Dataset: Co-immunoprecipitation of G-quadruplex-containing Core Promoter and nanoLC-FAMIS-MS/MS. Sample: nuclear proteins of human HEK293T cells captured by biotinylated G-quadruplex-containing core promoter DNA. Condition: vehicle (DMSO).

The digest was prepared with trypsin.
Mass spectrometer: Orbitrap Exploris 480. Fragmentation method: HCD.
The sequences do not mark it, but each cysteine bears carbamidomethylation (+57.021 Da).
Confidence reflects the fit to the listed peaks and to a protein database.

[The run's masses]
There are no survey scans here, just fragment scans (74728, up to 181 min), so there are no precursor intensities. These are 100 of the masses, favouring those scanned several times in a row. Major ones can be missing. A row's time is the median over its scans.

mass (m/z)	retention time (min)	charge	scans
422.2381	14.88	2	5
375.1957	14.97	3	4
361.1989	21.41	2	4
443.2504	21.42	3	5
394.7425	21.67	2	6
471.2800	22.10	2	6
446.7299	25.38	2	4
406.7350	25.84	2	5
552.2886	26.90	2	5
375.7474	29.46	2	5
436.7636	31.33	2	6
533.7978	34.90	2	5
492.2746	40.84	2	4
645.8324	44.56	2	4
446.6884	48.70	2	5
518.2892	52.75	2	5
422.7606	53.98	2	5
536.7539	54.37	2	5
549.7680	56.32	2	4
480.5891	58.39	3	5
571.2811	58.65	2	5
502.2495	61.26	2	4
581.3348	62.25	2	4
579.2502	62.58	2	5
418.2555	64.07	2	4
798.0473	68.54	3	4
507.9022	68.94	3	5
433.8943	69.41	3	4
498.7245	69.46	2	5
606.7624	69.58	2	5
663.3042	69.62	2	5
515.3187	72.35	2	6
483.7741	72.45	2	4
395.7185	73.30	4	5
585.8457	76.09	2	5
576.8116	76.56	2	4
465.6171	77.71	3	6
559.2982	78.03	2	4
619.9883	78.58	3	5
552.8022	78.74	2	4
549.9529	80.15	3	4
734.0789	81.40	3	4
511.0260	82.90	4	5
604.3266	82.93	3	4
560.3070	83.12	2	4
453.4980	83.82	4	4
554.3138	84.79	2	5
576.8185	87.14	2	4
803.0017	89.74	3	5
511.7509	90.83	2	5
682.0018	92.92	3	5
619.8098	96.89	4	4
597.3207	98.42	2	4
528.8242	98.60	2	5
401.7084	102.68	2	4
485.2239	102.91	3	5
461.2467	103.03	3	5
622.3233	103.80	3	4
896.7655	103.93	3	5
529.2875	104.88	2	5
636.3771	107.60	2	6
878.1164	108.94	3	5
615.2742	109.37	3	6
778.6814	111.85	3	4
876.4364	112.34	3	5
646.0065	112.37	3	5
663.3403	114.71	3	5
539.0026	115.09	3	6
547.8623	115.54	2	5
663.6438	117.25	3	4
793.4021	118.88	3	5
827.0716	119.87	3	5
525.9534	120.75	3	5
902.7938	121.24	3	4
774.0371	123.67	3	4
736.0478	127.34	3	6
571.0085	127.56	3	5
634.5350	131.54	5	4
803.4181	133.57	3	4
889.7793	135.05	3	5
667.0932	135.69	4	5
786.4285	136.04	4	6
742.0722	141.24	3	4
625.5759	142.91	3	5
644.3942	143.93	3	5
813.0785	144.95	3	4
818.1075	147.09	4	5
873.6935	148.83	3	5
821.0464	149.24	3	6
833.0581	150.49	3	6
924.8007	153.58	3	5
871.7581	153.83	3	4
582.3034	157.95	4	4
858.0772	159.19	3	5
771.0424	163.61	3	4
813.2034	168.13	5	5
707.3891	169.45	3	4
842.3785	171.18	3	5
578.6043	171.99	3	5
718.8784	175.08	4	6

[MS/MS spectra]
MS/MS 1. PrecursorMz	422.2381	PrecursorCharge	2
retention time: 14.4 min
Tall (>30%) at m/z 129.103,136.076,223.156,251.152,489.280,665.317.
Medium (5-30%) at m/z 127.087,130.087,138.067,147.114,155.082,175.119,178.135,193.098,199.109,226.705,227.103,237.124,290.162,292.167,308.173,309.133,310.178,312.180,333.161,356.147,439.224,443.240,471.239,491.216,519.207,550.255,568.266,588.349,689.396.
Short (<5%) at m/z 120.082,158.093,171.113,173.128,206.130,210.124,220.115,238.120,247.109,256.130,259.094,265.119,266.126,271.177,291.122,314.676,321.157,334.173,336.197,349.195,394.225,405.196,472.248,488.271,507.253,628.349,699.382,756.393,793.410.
Peak assignments: y1 (175.119); y4 (489.280); y5 (588.349); y6 (689.396); b2 (155.082); b3 (256.130); y1-NH3 (158.093); y2-NH3 (271.177); y4-NH3 (472.248); y6-H2O^2 (336.197); b3-H2O (238.120); a2 (127.087)
Likeliest peptide: GPTVSNIR
Estimated confidence: 0.90
Alternative assignments: n/a
Protein: Ribosome production factor 2 homolog (RPF2, Q9H7B2)
Probably mixed in: HLGYKPEEYK [z=3] - y1 (147.114); b2 (251.152); b3 (308.173); y2 (310.178); y3 (439.224); b4 (471.239); y4 (568.266); y5 (665.317); y6 (793.410)

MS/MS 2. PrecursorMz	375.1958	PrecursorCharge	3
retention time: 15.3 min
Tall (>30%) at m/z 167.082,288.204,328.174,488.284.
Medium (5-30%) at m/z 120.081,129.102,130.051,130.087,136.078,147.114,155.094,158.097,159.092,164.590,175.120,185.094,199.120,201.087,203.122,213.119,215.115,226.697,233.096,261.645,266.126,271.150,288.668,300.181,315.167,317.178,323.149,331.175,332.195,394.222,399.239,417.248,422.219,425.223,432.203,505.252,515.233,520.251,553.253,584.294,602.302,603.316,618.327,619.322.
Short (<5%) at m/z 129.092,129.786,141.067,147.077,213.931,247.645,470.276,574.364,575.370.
Peak assignments: y1 (175.120); y4 (505.252); y5 (602.302); b2 (271.150); b2^2 (136.078); b3 (328.174); b3^2 (164.590); b4 (425.223); b4^2 (213.119); b5^2 (261.645); b6 (619.322); y2-NH3 (215.115); y5-H2O (584.294); a3 (300.181); immonium W (159.092)
Likeliest peptide: NRGPPPSWGR
Estimated confidence: 0.99
Alternative assignments: n/a
Protein: Serine/arginine-rich splicing factor 3 (SRSF3, P84103)

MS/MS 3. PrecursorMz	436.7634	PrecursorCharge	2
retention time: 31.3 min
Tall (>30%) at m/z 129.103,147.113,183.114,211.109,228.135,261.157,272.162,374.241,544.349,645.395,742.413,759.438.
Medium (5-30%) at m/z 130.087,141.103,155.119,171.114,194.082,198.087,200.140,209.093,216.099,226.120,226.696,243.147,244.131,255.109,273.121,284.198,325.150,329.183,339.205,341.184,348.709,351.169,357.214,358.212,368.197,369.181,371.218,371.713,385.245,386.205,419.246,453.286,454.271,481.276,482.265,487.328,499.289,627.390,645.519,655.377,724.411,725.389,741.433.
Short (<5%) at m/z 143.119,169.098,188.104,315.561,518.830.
Peak assignments: y1 (147.113); y2 (261.157); y3 (374.241); y4 (487.328); y5 (544.349); y6 (645.395); y7 (759.438); b2 (228.135); b3 (329.183); b4 (386.205); b5 (499.289); y1-H2O (129.103); y1-NH3 (130.087); y2-H2O (243.147); y2-NH3 (244.131); y3-NH3 (357.214); y6-H2O (627.390); y7-H2O (741.433); y7-NH3 (742.413); y7-H2O^2 (371.218); y7-NH3^2 (371.713); b2-NH3 (211.109); b4-H2O (368.197); b4-NH3 (369.181); b5-H2O (481.276); b5-NH3 (482.265); a2 (200.140); a4 (358.212); GI-CO internal (143.119); GI internal (171.114); NT-CO internal (188.104); NT-H2O internal (198.087); NT internal (216.099); NTG-H2O internal (255.109); TGI internal (272.162); NTG internal (273.121); GIL internal (284.198); TGIL internal (385.245)
Likeliest peptide: LNTGILNK
Estimated confidence: 0.99
Alternative assignments: n/a
Protein: DNA topoisomerase 1 (TOP1, P11387)

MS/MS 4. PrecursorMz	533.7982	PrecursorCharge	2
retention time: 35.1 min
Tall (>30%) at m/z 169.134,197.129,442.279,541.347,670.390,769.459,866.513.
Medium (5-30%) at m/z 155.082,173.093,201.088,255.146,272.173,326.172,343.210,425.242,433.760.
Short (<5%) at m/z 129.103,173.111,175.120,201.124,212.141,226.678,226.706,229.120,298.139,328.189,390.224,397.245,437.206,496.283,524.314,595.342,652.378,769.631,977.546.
Peak assignments: y1 (175.120); y2 (272.173); y3 (343.210); y4 (442.279); y5 (541.347); y6 (670.390); y7 (769.459); y8 (866.513); y8^2 (433.760); b2 (201.088); b3 (298.139); y2-NH3 (255.146); y6-H2O (652.378); y8-NH3^2 (425.242); y9-H2O (977.546); a2 (173.093); PV-CO internal (169.134); PV internal (197.129); VE-CO internal (201.124); VE internal (229.120); EPV internal (326.172); VEV internal (328.189)
Likeliest peptide: AEPVEVVAPR
Estimated confidence: 0.99
Alternative assignments: n/a
Protein: Poly [ADP-ribose] polymerase 1 (PARP1, P09874)

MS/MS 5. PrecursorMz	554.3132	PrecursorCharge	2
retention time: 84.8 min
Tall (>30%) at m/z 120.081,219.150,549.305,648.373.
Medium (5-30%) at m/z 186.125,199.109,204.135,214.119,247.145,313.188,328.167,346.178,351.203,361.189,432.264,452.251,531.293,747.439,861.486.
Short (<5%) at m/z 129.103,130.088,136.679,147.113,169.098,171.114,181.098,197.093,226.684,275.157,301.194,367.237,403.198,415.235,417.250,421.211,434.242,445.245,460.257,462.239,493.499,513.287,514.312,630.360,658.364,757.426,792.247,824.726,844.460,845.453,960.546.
Peak assignments: y1 (147.113); y2 (204.135); y3 (351.203); y4 (452.251); y5 (549.305); y5^2 (275.157); y6 (648.373); y7 (747.439); y8 (861.486); y9 (960.546); b2 (247.145); b3 (361.189); b4 (460.257); b7 (757.426); y1-H2O (129.103); y1-NH3 (130.088); y2-H2O (186.125); y4-H2O (434.242); y5-H2O (531.293); y6-H2O (630.360); y8-NH3 (844.460); a2 (219.150); a4 (432.264); PT-CO internal (171.114); PT-H2O internal (181.098); PT internal (199.109); VN internal (214.119); VNV internal (313.188); PTF-H2O internal (328.167); PTF internal (346.178); PTFG internal (403.198); VPTF internal (445.245); immonium F (120.081)
Likeliest peptide: FVNVVPTFGK
Estimated confidence: 0.99
Alternative assignments: n/a
Protein: Ubiquitin-like FUBI-ribosomal protein eS30 fusion protein (FAU, P62861)

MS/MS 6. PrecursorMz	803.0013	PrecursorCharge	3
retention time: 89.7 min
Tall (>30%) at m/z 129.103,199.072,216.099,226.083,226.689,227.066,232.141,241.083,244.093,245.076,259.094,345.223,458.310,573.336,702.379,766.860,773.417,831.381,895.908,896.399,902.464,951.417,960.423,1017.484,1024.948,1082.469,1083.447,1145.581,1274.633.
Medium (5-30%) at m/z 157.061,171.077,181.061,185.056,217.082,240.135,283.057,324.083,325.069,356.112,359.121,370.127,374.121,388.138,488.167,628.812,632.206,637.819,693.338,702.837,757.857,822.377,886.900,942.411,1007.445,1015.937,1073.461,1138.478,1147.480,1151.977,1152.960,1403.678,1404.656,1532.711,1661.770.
Peak assignments: y2 (232.141); y3 (345.223); y4 (458.310); y5 (573.336); y6 (702.379); y7 (773.417); y8 (902.464); y9 (1017.484); y10 (1145.581); y11 (1274.633); y11^2 (637.819); y12 (1403.678); y13 (1532.711); y13^2 (766.860); y14 (1661.770); y14^2 (831.381); y15^2 (895.908); y16^2 (960.423); y17^2 (1024.948); y18^2 (1082.469); b2 (244.093); b3 (359.121); b4 (488.167); y11-H2O^2 (628.812); y12-H2O^2 (693.338); y13-H2O^2 (757.857); y14-H2O^2 (822.377); y15-H2O^2 (886.900); y16-H2O^2 (951.417); y17-H2O^2 (1015.937); y18-H2O^2 (1073.461); y19-NH3^2 (1138.478); b2-H2O (226.083); b2-NH3 (227.066); a2 (216.099); ED-CO internal (217.082); EE-H2O internal (241.083); ED internal (245.076); EE internal (259.094); EDE-H2O internal (356.112); EEE-H2O internal (370.127); EDE internal (374.121); EEE internal (388.138)
Likeliest peptide: NEDEEEEEEEKDEAEDLLGR
Estimated confidence: 0.99
Alternative assignments: n/a
Protein: FACT complex subunit SPT16 (SUPT16H, Q9Y5B9)

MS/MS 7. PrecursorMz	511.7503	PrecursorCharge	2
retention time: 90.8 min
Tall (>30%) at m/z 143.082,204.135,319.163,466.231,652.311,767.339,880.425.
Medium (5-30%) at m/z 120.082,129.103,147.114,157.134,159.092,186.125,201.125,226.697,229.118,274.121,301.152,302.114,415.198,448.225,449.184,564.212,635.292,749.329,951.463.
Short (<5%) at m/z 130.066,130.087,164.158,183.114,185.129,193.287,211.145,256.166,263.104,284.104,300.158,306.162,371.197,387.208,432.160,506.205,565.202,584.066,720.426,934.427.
Peak assignments: y1 (147.114); y2 (204.135); y3 (319.163); y4 (466.231); y5 (652.311); y6 (767.339); y7 (880.425); y8 (951.463); b2 (143.082); b3 (256.166); b4 (371.197); y1-H2O (129.103); y1-NH3 (130.087); y2-H2O (186.125); y3-H2O (301.152); y4-H2O (448.225); y6-H2O (749.329); y8-NH3 (934.427); AI-CO internal (157.134); AI internal (185.129); ID-CO internal (201.125); ID internal (229.118); FD internal (263.104); DW-CO internal (274.121); AID internal (300.158); DW internal (302.114); IDW internal (415.198); DWF internal (449.184); WFDG internal (506.205); DWFD internal (564.212); immonium F (120.082); immonium W (159.092)
Likeliest peptide: AAIDWFDGK
Estimated confidence: 0.99
Alternative assignments: n/a
Protein: RNA-binding protein FUS (FUS, P35637) (or a close relative)

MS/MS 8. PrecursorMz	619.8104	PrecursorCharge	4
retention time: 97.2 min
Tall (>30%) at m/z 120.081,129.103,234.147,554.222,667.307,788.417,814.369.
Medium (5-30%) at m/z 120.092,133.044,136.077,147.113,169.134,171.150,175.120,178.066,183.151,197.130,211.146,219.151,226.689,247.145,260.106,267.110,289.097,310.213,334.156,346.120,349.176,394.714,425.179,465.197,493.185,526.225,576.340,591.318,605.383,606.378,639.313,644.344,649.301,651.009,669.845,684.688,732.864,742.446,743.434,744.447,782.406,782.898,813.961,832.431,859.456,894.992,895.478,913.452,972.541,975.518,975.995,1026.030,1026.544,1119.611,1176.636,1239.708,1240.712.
Peak assignments: y1 (147.113); y2 (234.147); y3 (349.176); y5 (576.340); y7 (788.417); y7^2 (394.714); y8 (859.456); y9 (972.541); y10 (1119.611); y11 (1176.636); y13^2 (732.864); y14^2 (782.406); y18^2 (1026.544); y18^3 (684.688); b2 (267.110); b4 (425.179); b5 (554.222); b6 (667.307); b6^2 (334.156); b7 (814.369); b8 (913.452); y1-H2O (129.103); y12-NH3^2 (644.344); b6-H2O (649.301); a5 (526.225); a6 (639.313); FV-CO internal (219.151); FV internal (247.145); VC internal (260.106); CQ internal (289.097); CQG internal (346.120); CQGF internal (493.185); immonium F (120.081); immonium C(cam) (133.044)
Likeliest peptide: HESAEIFVVCQGFLAPDKVDSK
Estimated confidence: 0.99
Alternative assignments: n/a
Protein: pre-rRNA 2'-O-ribose RNA methyltransferase FTSJ3 (FTSJ3, Q8IY81)

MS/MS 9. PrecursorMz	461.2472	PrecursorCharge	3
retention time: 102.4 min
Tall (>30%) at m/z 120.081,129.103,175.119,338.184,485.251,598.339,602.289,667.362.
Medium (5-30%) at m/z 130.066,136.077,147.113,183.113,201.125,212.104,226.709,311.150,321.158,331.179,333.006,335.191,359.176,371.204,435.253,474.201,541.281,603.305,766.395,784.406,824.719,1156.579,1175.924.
Peak assignments: y1 (175.119); y2 (338.184); y3 (485.251); y4 (598.339); y5 (667.362); y10 (1156.579); b6 (602.289); b8 (784.406); y2-NH3 (321.158); y9-H2O^2 (541.281); b8-H2O (766.395); IS(-18.01) internal (183.113); PGG internal (212.104); PGGFD internal (474.201); immonium F (120.081); immonium Y (136.077)
Likeliest peptide: KPGGFDIS(-18.01)LFYR
Estimated confidence: 0.90
Alternative assignments: n/a
Protein: X-ray repair cross-complementing protein 6 (XRCC6, P12956)

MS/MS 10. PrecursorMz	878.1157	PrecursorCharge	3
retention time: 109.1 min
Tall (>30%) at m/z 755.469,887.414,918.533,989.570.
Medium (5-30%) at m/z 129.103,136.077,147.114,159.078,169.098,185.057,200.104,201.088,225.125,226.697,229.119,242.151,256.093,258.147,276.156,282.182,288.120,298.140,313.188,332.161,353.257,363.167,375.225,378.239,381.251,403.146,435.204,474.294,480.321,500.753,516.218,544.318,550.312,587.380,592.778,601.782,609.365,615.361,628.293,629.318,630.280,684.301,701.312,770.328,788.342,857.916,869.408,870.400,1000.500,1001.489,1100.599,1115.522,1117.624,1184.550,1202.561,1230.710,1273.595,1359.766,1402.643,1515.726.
Peak assignments: y1 (147.114); y2 (276.156); y3 (375.225); y4 (474.294); y5 (587.380); y7 (755.469); y7^2 (378.239); y8 (918.533); y9 (989.570); y10 (1117.624); y11 (1230.710); y12 (1359.766); b2 (258.147); b5 (630.280); b6 (701.312); b7 (788.342); b8 (887.414); b9 (1000.500); b9^2 (500.753); b10 (1115.522); b11 (1202.561); b11^2 (601.782); b12 (1273.595); b13 (1402.643); b14 (1515.726); b16^2 (857.916); y1-H2O (129.103); y10-NH3 (1100.599); y10-H2O^2 (550.312); b7-H2O (770.328); b8-H2O (869.408); b8-H2O^2 (435.204); b11-H2O (1184.550); b11-H2O^2 (592.778); b12-H2O^2 (628.293); AS internal (159.078); PA internal (169.098); QA internal (200.104); AE internal (201.088); ID internal (229.119); LQ internal (242.151); PAL internal (282.182); SAE internal (288.120); LQA internal (313.188); AYP internal (332.161); QAY internal (363.167); PALV internal (381.251); DSAE internal (403.146); PALVV internal (480.321); PALVVE internal (609.365); immonium Y (136.077)
Likeliest peptide: KEEENASVIDSAELQAYPALVVEK
Estimated confidence: 0.99
Alternative assignments: n/a
Protein: DNA-dependent protein kinase catalytic subunit (PRKDC, P78527)

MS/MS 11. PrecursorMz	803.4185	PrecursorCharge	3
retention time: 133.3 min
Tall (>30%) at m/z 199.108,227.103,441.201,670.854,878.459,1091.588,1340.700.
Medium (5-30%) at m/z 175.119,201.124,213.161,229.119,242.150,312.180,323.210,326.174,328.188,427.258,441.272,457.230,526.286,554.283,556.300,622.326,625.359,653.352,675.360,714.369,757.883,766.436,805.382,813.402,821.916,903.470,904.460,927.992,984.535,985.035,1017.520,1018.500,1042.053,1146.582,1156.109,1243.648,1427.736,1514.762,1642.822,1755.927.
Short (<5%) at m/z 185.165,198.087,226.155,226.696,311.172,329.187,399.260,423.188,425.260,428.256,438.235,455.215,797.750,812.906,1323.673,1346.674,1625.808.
Peak assignments: y1 (175.119); y2 (312.180); y3 (425.260); y5 (675.360); y7 (903.470); y8 (1018.500); y9 (1146.582); y10 (1243.648); y10^2 (622.326); y11 (1340.700); y11^2 (670.854); y12 (1427.736); y12^2 (714.369); y13 (1514.762); y13^2 (757.883); y14 (1642.822); y14^2 (821.916); y15 (1755.927); y15^2 (878.459); y16^2 (927.992); y17^2 (984.535); y18^2 (1042.053); y19^2 (1091.588); y20^2 (1156.109); b2 (227.103); b3 (326.174); b4 (441.201); b5 (554.283); b6 (653.352); b7 (766.436); y11-NH3 (1323.673); y14-NH3 (1625.808); y14-H2O^2 (812.906); y14-NH3^2 (813.402); b4-H2O (423.188); a2 (199.108); a5 (526.286); a6 (625.359); precursor-NH3^3 (797.750); LV-CO internal (185.165); EV-CO internal (201.124); LV internal (213.161); PK internal (226.155); EV internal (229.119); IQ internal (242.150); PPK internal (323.210); VDL internal (328.188); VDLV internal (427.258); PPKD internal (438.235); DLVI internal (441.272); EVDL internal (457.230); y17^2 M+1 (985.035)
Likeliest peptide: PEVDLVIQSSPPKDVESYIHR
Estimated confidence: 0.99
Alternative assignments: n/a
Protein: Nucleolar RNA helicase 2 (DDX21, Q9NR30)

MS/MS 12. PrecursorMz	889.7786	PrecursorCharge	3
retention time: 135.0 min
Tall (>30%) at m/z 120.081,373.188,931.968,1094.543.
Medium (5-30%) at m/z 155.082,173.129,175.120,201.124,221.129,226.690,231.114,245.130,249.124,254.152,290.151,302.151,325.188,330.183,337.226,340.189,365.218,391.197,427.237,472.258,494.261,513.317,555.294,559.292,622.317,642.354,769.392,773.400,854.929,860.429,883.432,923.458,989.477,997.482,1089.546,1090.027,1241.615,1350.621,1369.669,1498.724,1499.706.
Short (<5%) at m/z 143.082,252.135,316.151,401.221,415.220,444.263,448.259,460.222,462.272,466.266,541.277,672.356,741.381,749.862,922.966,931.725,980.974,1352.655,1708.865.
Peak assignments: y1 (175.120); y4 (513.317); y5 (642.354); y6 (773.400); y7 (860.429); y8 (997.482); y9 (1094.543); y10 (1241.615); y11 (1369.669); y12 (1498.724); y12^2 (749.862); y14 (1708.865); y14^2 (854.929); y15^2 (883.432); y16^2 (931.968); y17^2 (989.477); y19^2 (1089.546); b2 (143.082); b3 (290.151); b4 (391.197); y11-NH3 (1352.655); y16-H2O^2 (922.966); y16-NH3^2 (923.458); y17-NH3^2 (980.974); b4-H2O (373.188); b5-H2O (472.258); b6-H2O (559.292); PG internal (155.082); TV-CO internal (173.129); TV internal (201.124); FT-CO internal (221.129); FT-H2O internal (231.114); FP internal (245.130); FT internal (249.124); PGP internal (252.135); SLD internal (316.151); PLE internal (340.189); PGPL internal (365.218); VSLD internal (415.220); PGPLE internal (494.261); immonium F (120.081)
Likeliest peptide: AAFTVSLDPGPLEQFPHSMEPQLR
Estimated confidence: 0.99
Alternative assignments: n/a
Protein: mRNA turnover protein 4 homolog (MRTO4, Q9UKD2)

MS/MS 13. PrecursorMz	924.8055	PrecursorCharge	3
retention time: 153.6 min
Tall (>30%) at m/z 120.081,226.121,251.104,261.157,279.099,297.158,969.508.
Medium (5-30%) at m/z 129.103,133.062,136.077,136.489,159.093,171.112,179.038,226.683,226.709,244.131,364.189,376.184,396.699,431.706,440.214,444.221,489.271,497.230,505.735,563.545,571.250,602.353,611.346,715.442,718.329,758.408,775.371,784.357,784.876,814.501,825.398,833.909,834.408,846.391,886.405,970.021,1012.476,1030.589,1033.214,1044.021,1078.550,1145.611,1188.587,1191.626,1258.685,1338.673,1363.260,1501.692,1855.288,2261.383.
Peak assignments: y2 (261.157); y3 (376.184); y4 (489.271); y5 (602.353); y6 (715.442); y7 (814.501); y9 (1030.589); y10 (1145.611); y11 (1258.685); y18^2 (969.508); y20^2 (1078.550); b2 (279.099); y1-H2O (129.103); y2-NH3 (244.131); a2 (251.104); a3 (364.189); PQ internal (226.121); PQA internal (297.158); immonium F (120.081); immonium Y (136.077)
Likeliest peptide: DYIPQAFPGGHSMILDSEVLLIDNK
Estimated confidence: 0.99
Alternative assignments: n/a
Protein: DNA ligase 3 (LIG3, P49916)

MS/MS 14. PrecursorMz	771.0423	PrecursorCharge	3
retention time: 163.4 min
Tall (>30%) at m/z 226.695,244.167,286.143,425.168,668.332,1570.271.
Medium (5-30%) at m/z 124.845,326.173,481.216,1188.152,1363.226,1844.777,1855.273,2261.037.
Peak assignments: y2 (244.167); y6 (668.332); b3 (286.143); DIP internal (326.173); DPPD internal (425.168)
Likeliest peptide: GLDIPEVDWIVQYDPPDDPK
Estimated confidence: 0.60
Alternative assignments: n/a
Protein: ATP-dependent RNA helicase DDX18 (DDX18, Q9NVP1), if the peptide is right

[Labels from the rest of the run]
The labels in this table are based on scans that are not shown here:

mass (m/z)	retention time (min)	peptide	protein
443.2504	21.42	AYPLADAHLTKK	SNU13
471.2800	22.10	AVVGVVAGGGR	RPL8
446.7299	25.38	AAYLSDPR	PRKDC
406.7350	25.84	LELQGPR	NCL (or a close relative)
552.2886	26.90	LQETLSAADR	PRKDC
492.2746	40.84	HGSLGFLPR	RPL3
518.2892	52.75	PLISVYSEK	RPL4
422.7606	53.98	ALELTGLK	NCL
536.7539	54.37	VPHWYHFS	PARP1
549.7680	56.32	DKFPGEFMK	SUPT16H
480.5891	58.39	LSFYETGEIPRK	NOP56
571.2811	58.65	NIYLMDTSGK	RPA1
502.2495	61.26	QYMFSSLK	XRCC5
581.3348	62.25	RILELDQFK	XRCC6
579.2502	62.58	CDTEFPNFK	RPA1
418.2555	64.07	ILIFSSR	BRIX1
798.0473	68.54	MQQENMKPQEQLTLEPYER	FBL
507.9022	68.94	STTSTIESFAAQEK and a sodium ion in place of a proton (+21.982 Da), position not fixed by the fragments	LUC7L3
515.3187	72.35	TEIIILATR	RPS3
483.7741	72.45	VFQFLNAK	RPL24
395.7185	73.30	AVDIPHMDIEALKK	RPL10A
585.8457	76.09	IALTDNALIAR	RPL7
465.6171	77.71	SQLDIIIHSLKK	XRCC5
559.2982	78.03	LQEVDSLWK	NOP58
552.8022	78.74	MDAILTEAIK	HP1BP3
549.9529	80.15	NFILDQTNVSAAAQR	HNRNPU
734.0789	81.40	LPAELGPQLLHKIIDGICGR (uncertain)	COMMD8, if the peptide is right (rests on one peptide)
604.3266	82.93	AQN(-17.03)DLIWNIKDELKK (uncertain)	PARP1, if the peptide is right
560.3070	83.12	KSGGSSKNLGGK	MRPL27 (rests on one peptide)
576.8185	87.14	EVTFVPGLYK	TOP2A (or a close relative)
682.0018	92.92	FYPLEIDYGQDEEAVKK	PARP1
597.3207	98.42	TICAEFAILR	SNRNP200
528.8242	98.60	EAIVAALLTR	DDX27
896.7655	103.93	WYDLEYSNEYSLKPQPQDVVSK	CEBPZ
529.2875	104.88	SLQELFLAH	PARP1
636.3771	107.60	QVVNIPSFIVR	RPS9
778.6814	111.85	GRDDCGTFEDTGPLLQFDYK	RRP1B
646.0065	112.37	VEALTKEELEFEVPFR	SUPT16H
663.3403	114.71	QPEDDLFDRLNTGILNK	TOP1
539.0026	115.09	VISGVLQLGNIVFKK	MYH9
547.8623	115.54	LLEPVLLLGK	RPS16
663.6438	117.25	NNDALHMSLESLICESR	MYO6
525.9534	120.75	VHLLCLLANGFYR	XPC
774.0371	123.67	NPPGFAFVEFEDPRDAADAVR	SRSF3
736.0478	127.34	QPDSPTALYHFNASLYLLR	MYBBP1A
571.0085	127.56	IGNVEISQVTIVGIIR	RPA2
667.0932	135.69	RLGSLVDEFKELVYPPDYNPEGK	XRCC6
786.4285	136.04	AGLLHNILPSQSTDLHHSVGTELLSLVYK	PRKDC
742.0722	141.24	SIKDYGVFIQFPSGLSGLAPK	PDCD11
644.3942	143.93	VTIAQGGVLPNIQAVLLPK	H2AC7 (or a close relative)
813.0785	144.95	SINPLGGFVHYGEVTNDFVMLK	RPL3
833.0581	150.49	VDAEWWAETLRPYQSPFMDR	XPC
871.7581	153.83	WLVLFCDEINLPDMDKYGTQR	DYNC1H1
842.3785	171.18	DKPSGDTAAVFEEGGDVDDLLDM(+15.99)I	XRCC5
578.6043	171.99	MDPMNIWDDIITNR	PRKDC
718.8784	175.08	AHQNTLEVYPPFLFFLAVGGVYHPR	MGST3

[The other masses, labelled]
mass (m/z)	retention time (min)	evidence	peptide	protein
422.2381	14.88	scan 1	GPTVSNIR	RPF2
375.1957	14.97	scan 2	NRGPPPSWGR	SRSF3
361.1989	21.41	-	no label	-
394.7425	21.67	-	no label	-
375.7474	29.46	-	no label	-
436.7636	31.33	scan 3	LNTGILNK	TOP1
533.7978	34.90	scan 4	AEPVEVVAPR	PARP1
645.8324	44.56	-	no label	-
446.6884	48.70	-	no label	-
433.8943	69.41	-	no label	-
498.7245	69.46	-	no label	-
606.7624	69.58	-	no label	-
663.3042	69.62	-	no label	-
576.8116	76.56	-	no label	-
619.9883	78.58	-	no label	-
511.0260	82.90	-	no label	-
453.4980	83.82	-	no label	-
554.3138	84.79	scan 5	FVNVVPTFGK	FAU
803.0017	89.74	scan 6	NEDEEEEEEEKDEAEDLLGR	SUPT16H
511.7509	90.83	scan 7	AAIDWFDGK	FUS (or a close relative)
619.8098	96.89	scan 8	HESAEIFVVCQGFLAPDKVDSK	FTSJ3
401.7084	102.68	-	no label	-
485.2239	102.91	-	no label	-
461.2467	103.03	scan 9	KPGGFDIS(-18.01)LFYR	XRCC6
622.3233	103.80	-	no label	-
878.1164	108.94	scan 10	KEEENASVIDSAELQAYPALVVEK	PRKDC
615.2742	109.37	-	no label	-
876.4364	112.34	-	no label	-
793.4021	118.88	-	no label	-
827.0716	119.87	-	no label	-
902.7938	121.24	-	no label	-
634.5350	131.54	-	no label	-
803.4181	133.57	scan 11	PEVDLVIQSSPPKDVESYIHR	DDX21
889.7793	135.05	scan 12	AAFTVSLDPGPLEQFPHSMEPQLR	MRTO4
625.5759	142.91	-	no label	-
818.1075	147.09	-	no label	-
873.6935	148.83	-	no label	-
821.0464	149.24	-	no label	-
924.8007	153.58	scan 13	DYIPQAFPGGHSMILDSEVLLIDNK	LIG3
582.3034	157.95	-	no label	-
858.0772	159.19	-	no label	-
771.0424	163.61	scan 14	GLDIPEVDWIVQYDPPDDPK (uncertain)	DDX18, if the peptide is right
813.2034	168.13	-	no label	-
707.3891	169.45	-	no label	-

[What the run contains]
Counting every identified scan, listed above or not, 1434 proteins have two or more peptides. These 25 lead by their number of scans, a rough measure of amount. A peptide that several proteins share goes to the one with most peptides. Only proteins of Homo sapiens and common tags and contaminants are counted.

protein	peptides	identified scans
X-ray repair cross-complementing protein 6 (XRCC6, P12956)	218	1783
Poly [ADP-ribose] polymerase 1 (PARP1, P09874)	253	1278
X-ray repair cross-complementing protein 5 (XRCC5, P13010)	171	1237
Actin, cytoplasmic 2 (ACTG1, P63261)	111	572
DNA-dependent protein kinase catalytic subunit (PRKDC, P78527)	274	525
Myosin-10 (MYH10, P35580)	218	501
DNA topoisomerase 1 (TOP1, P11387)	96	349
DNA topoisomerase 2-alpha (TOP2A, P11388)	137	335
Replication protein A 70 kDa DNA-binding subunit (RPA1, P27694)	64	299
Myosin-9 (MYH9, P35579)	140	294
Protein RRP5 homolog (PDCD11, Q14690)	118	294
Nucleolin (NCL, P19338)	57	249
Nucleolar RNA helicase 2 (DDX21, Q9NR30)	84	212
High mobility group protein B1 (HMGB1, P09429)	52	181
DNA repair protein complementing XP-C cells (XPC, Q01831)	75	179
Spectrin alpha chain, non-erythrocytic 1 (SPTAN1, Q13813)	122	172
FACT complex subunit SPT16 (SUPT16H, Q9Y5B9)	67	172
Unconventional myosin-XVIIIa (MYO18A, Q92614)	113	171
DNA topoisomerase 2-beta (TOP2B, Q02880)	81	168
Spectrin beta chain, non-erythrocytic 1 (SPTBN1, Q01082)	113	163
ATP-dependent RNA helicase A (DHX9, Q08211)	74	160
Large ribosomal subunit protein uL5 (RPL11, P62913)	15	158
Cytoplasmic dynein 1 heavy chain 1 (DYNC1H1, Q14204)	122	150
Acetyl-CoA carboxylase 1 (ACACA, Q13085)	97	146
Nucleolar protein 56 (NOP56, O00567)	69	146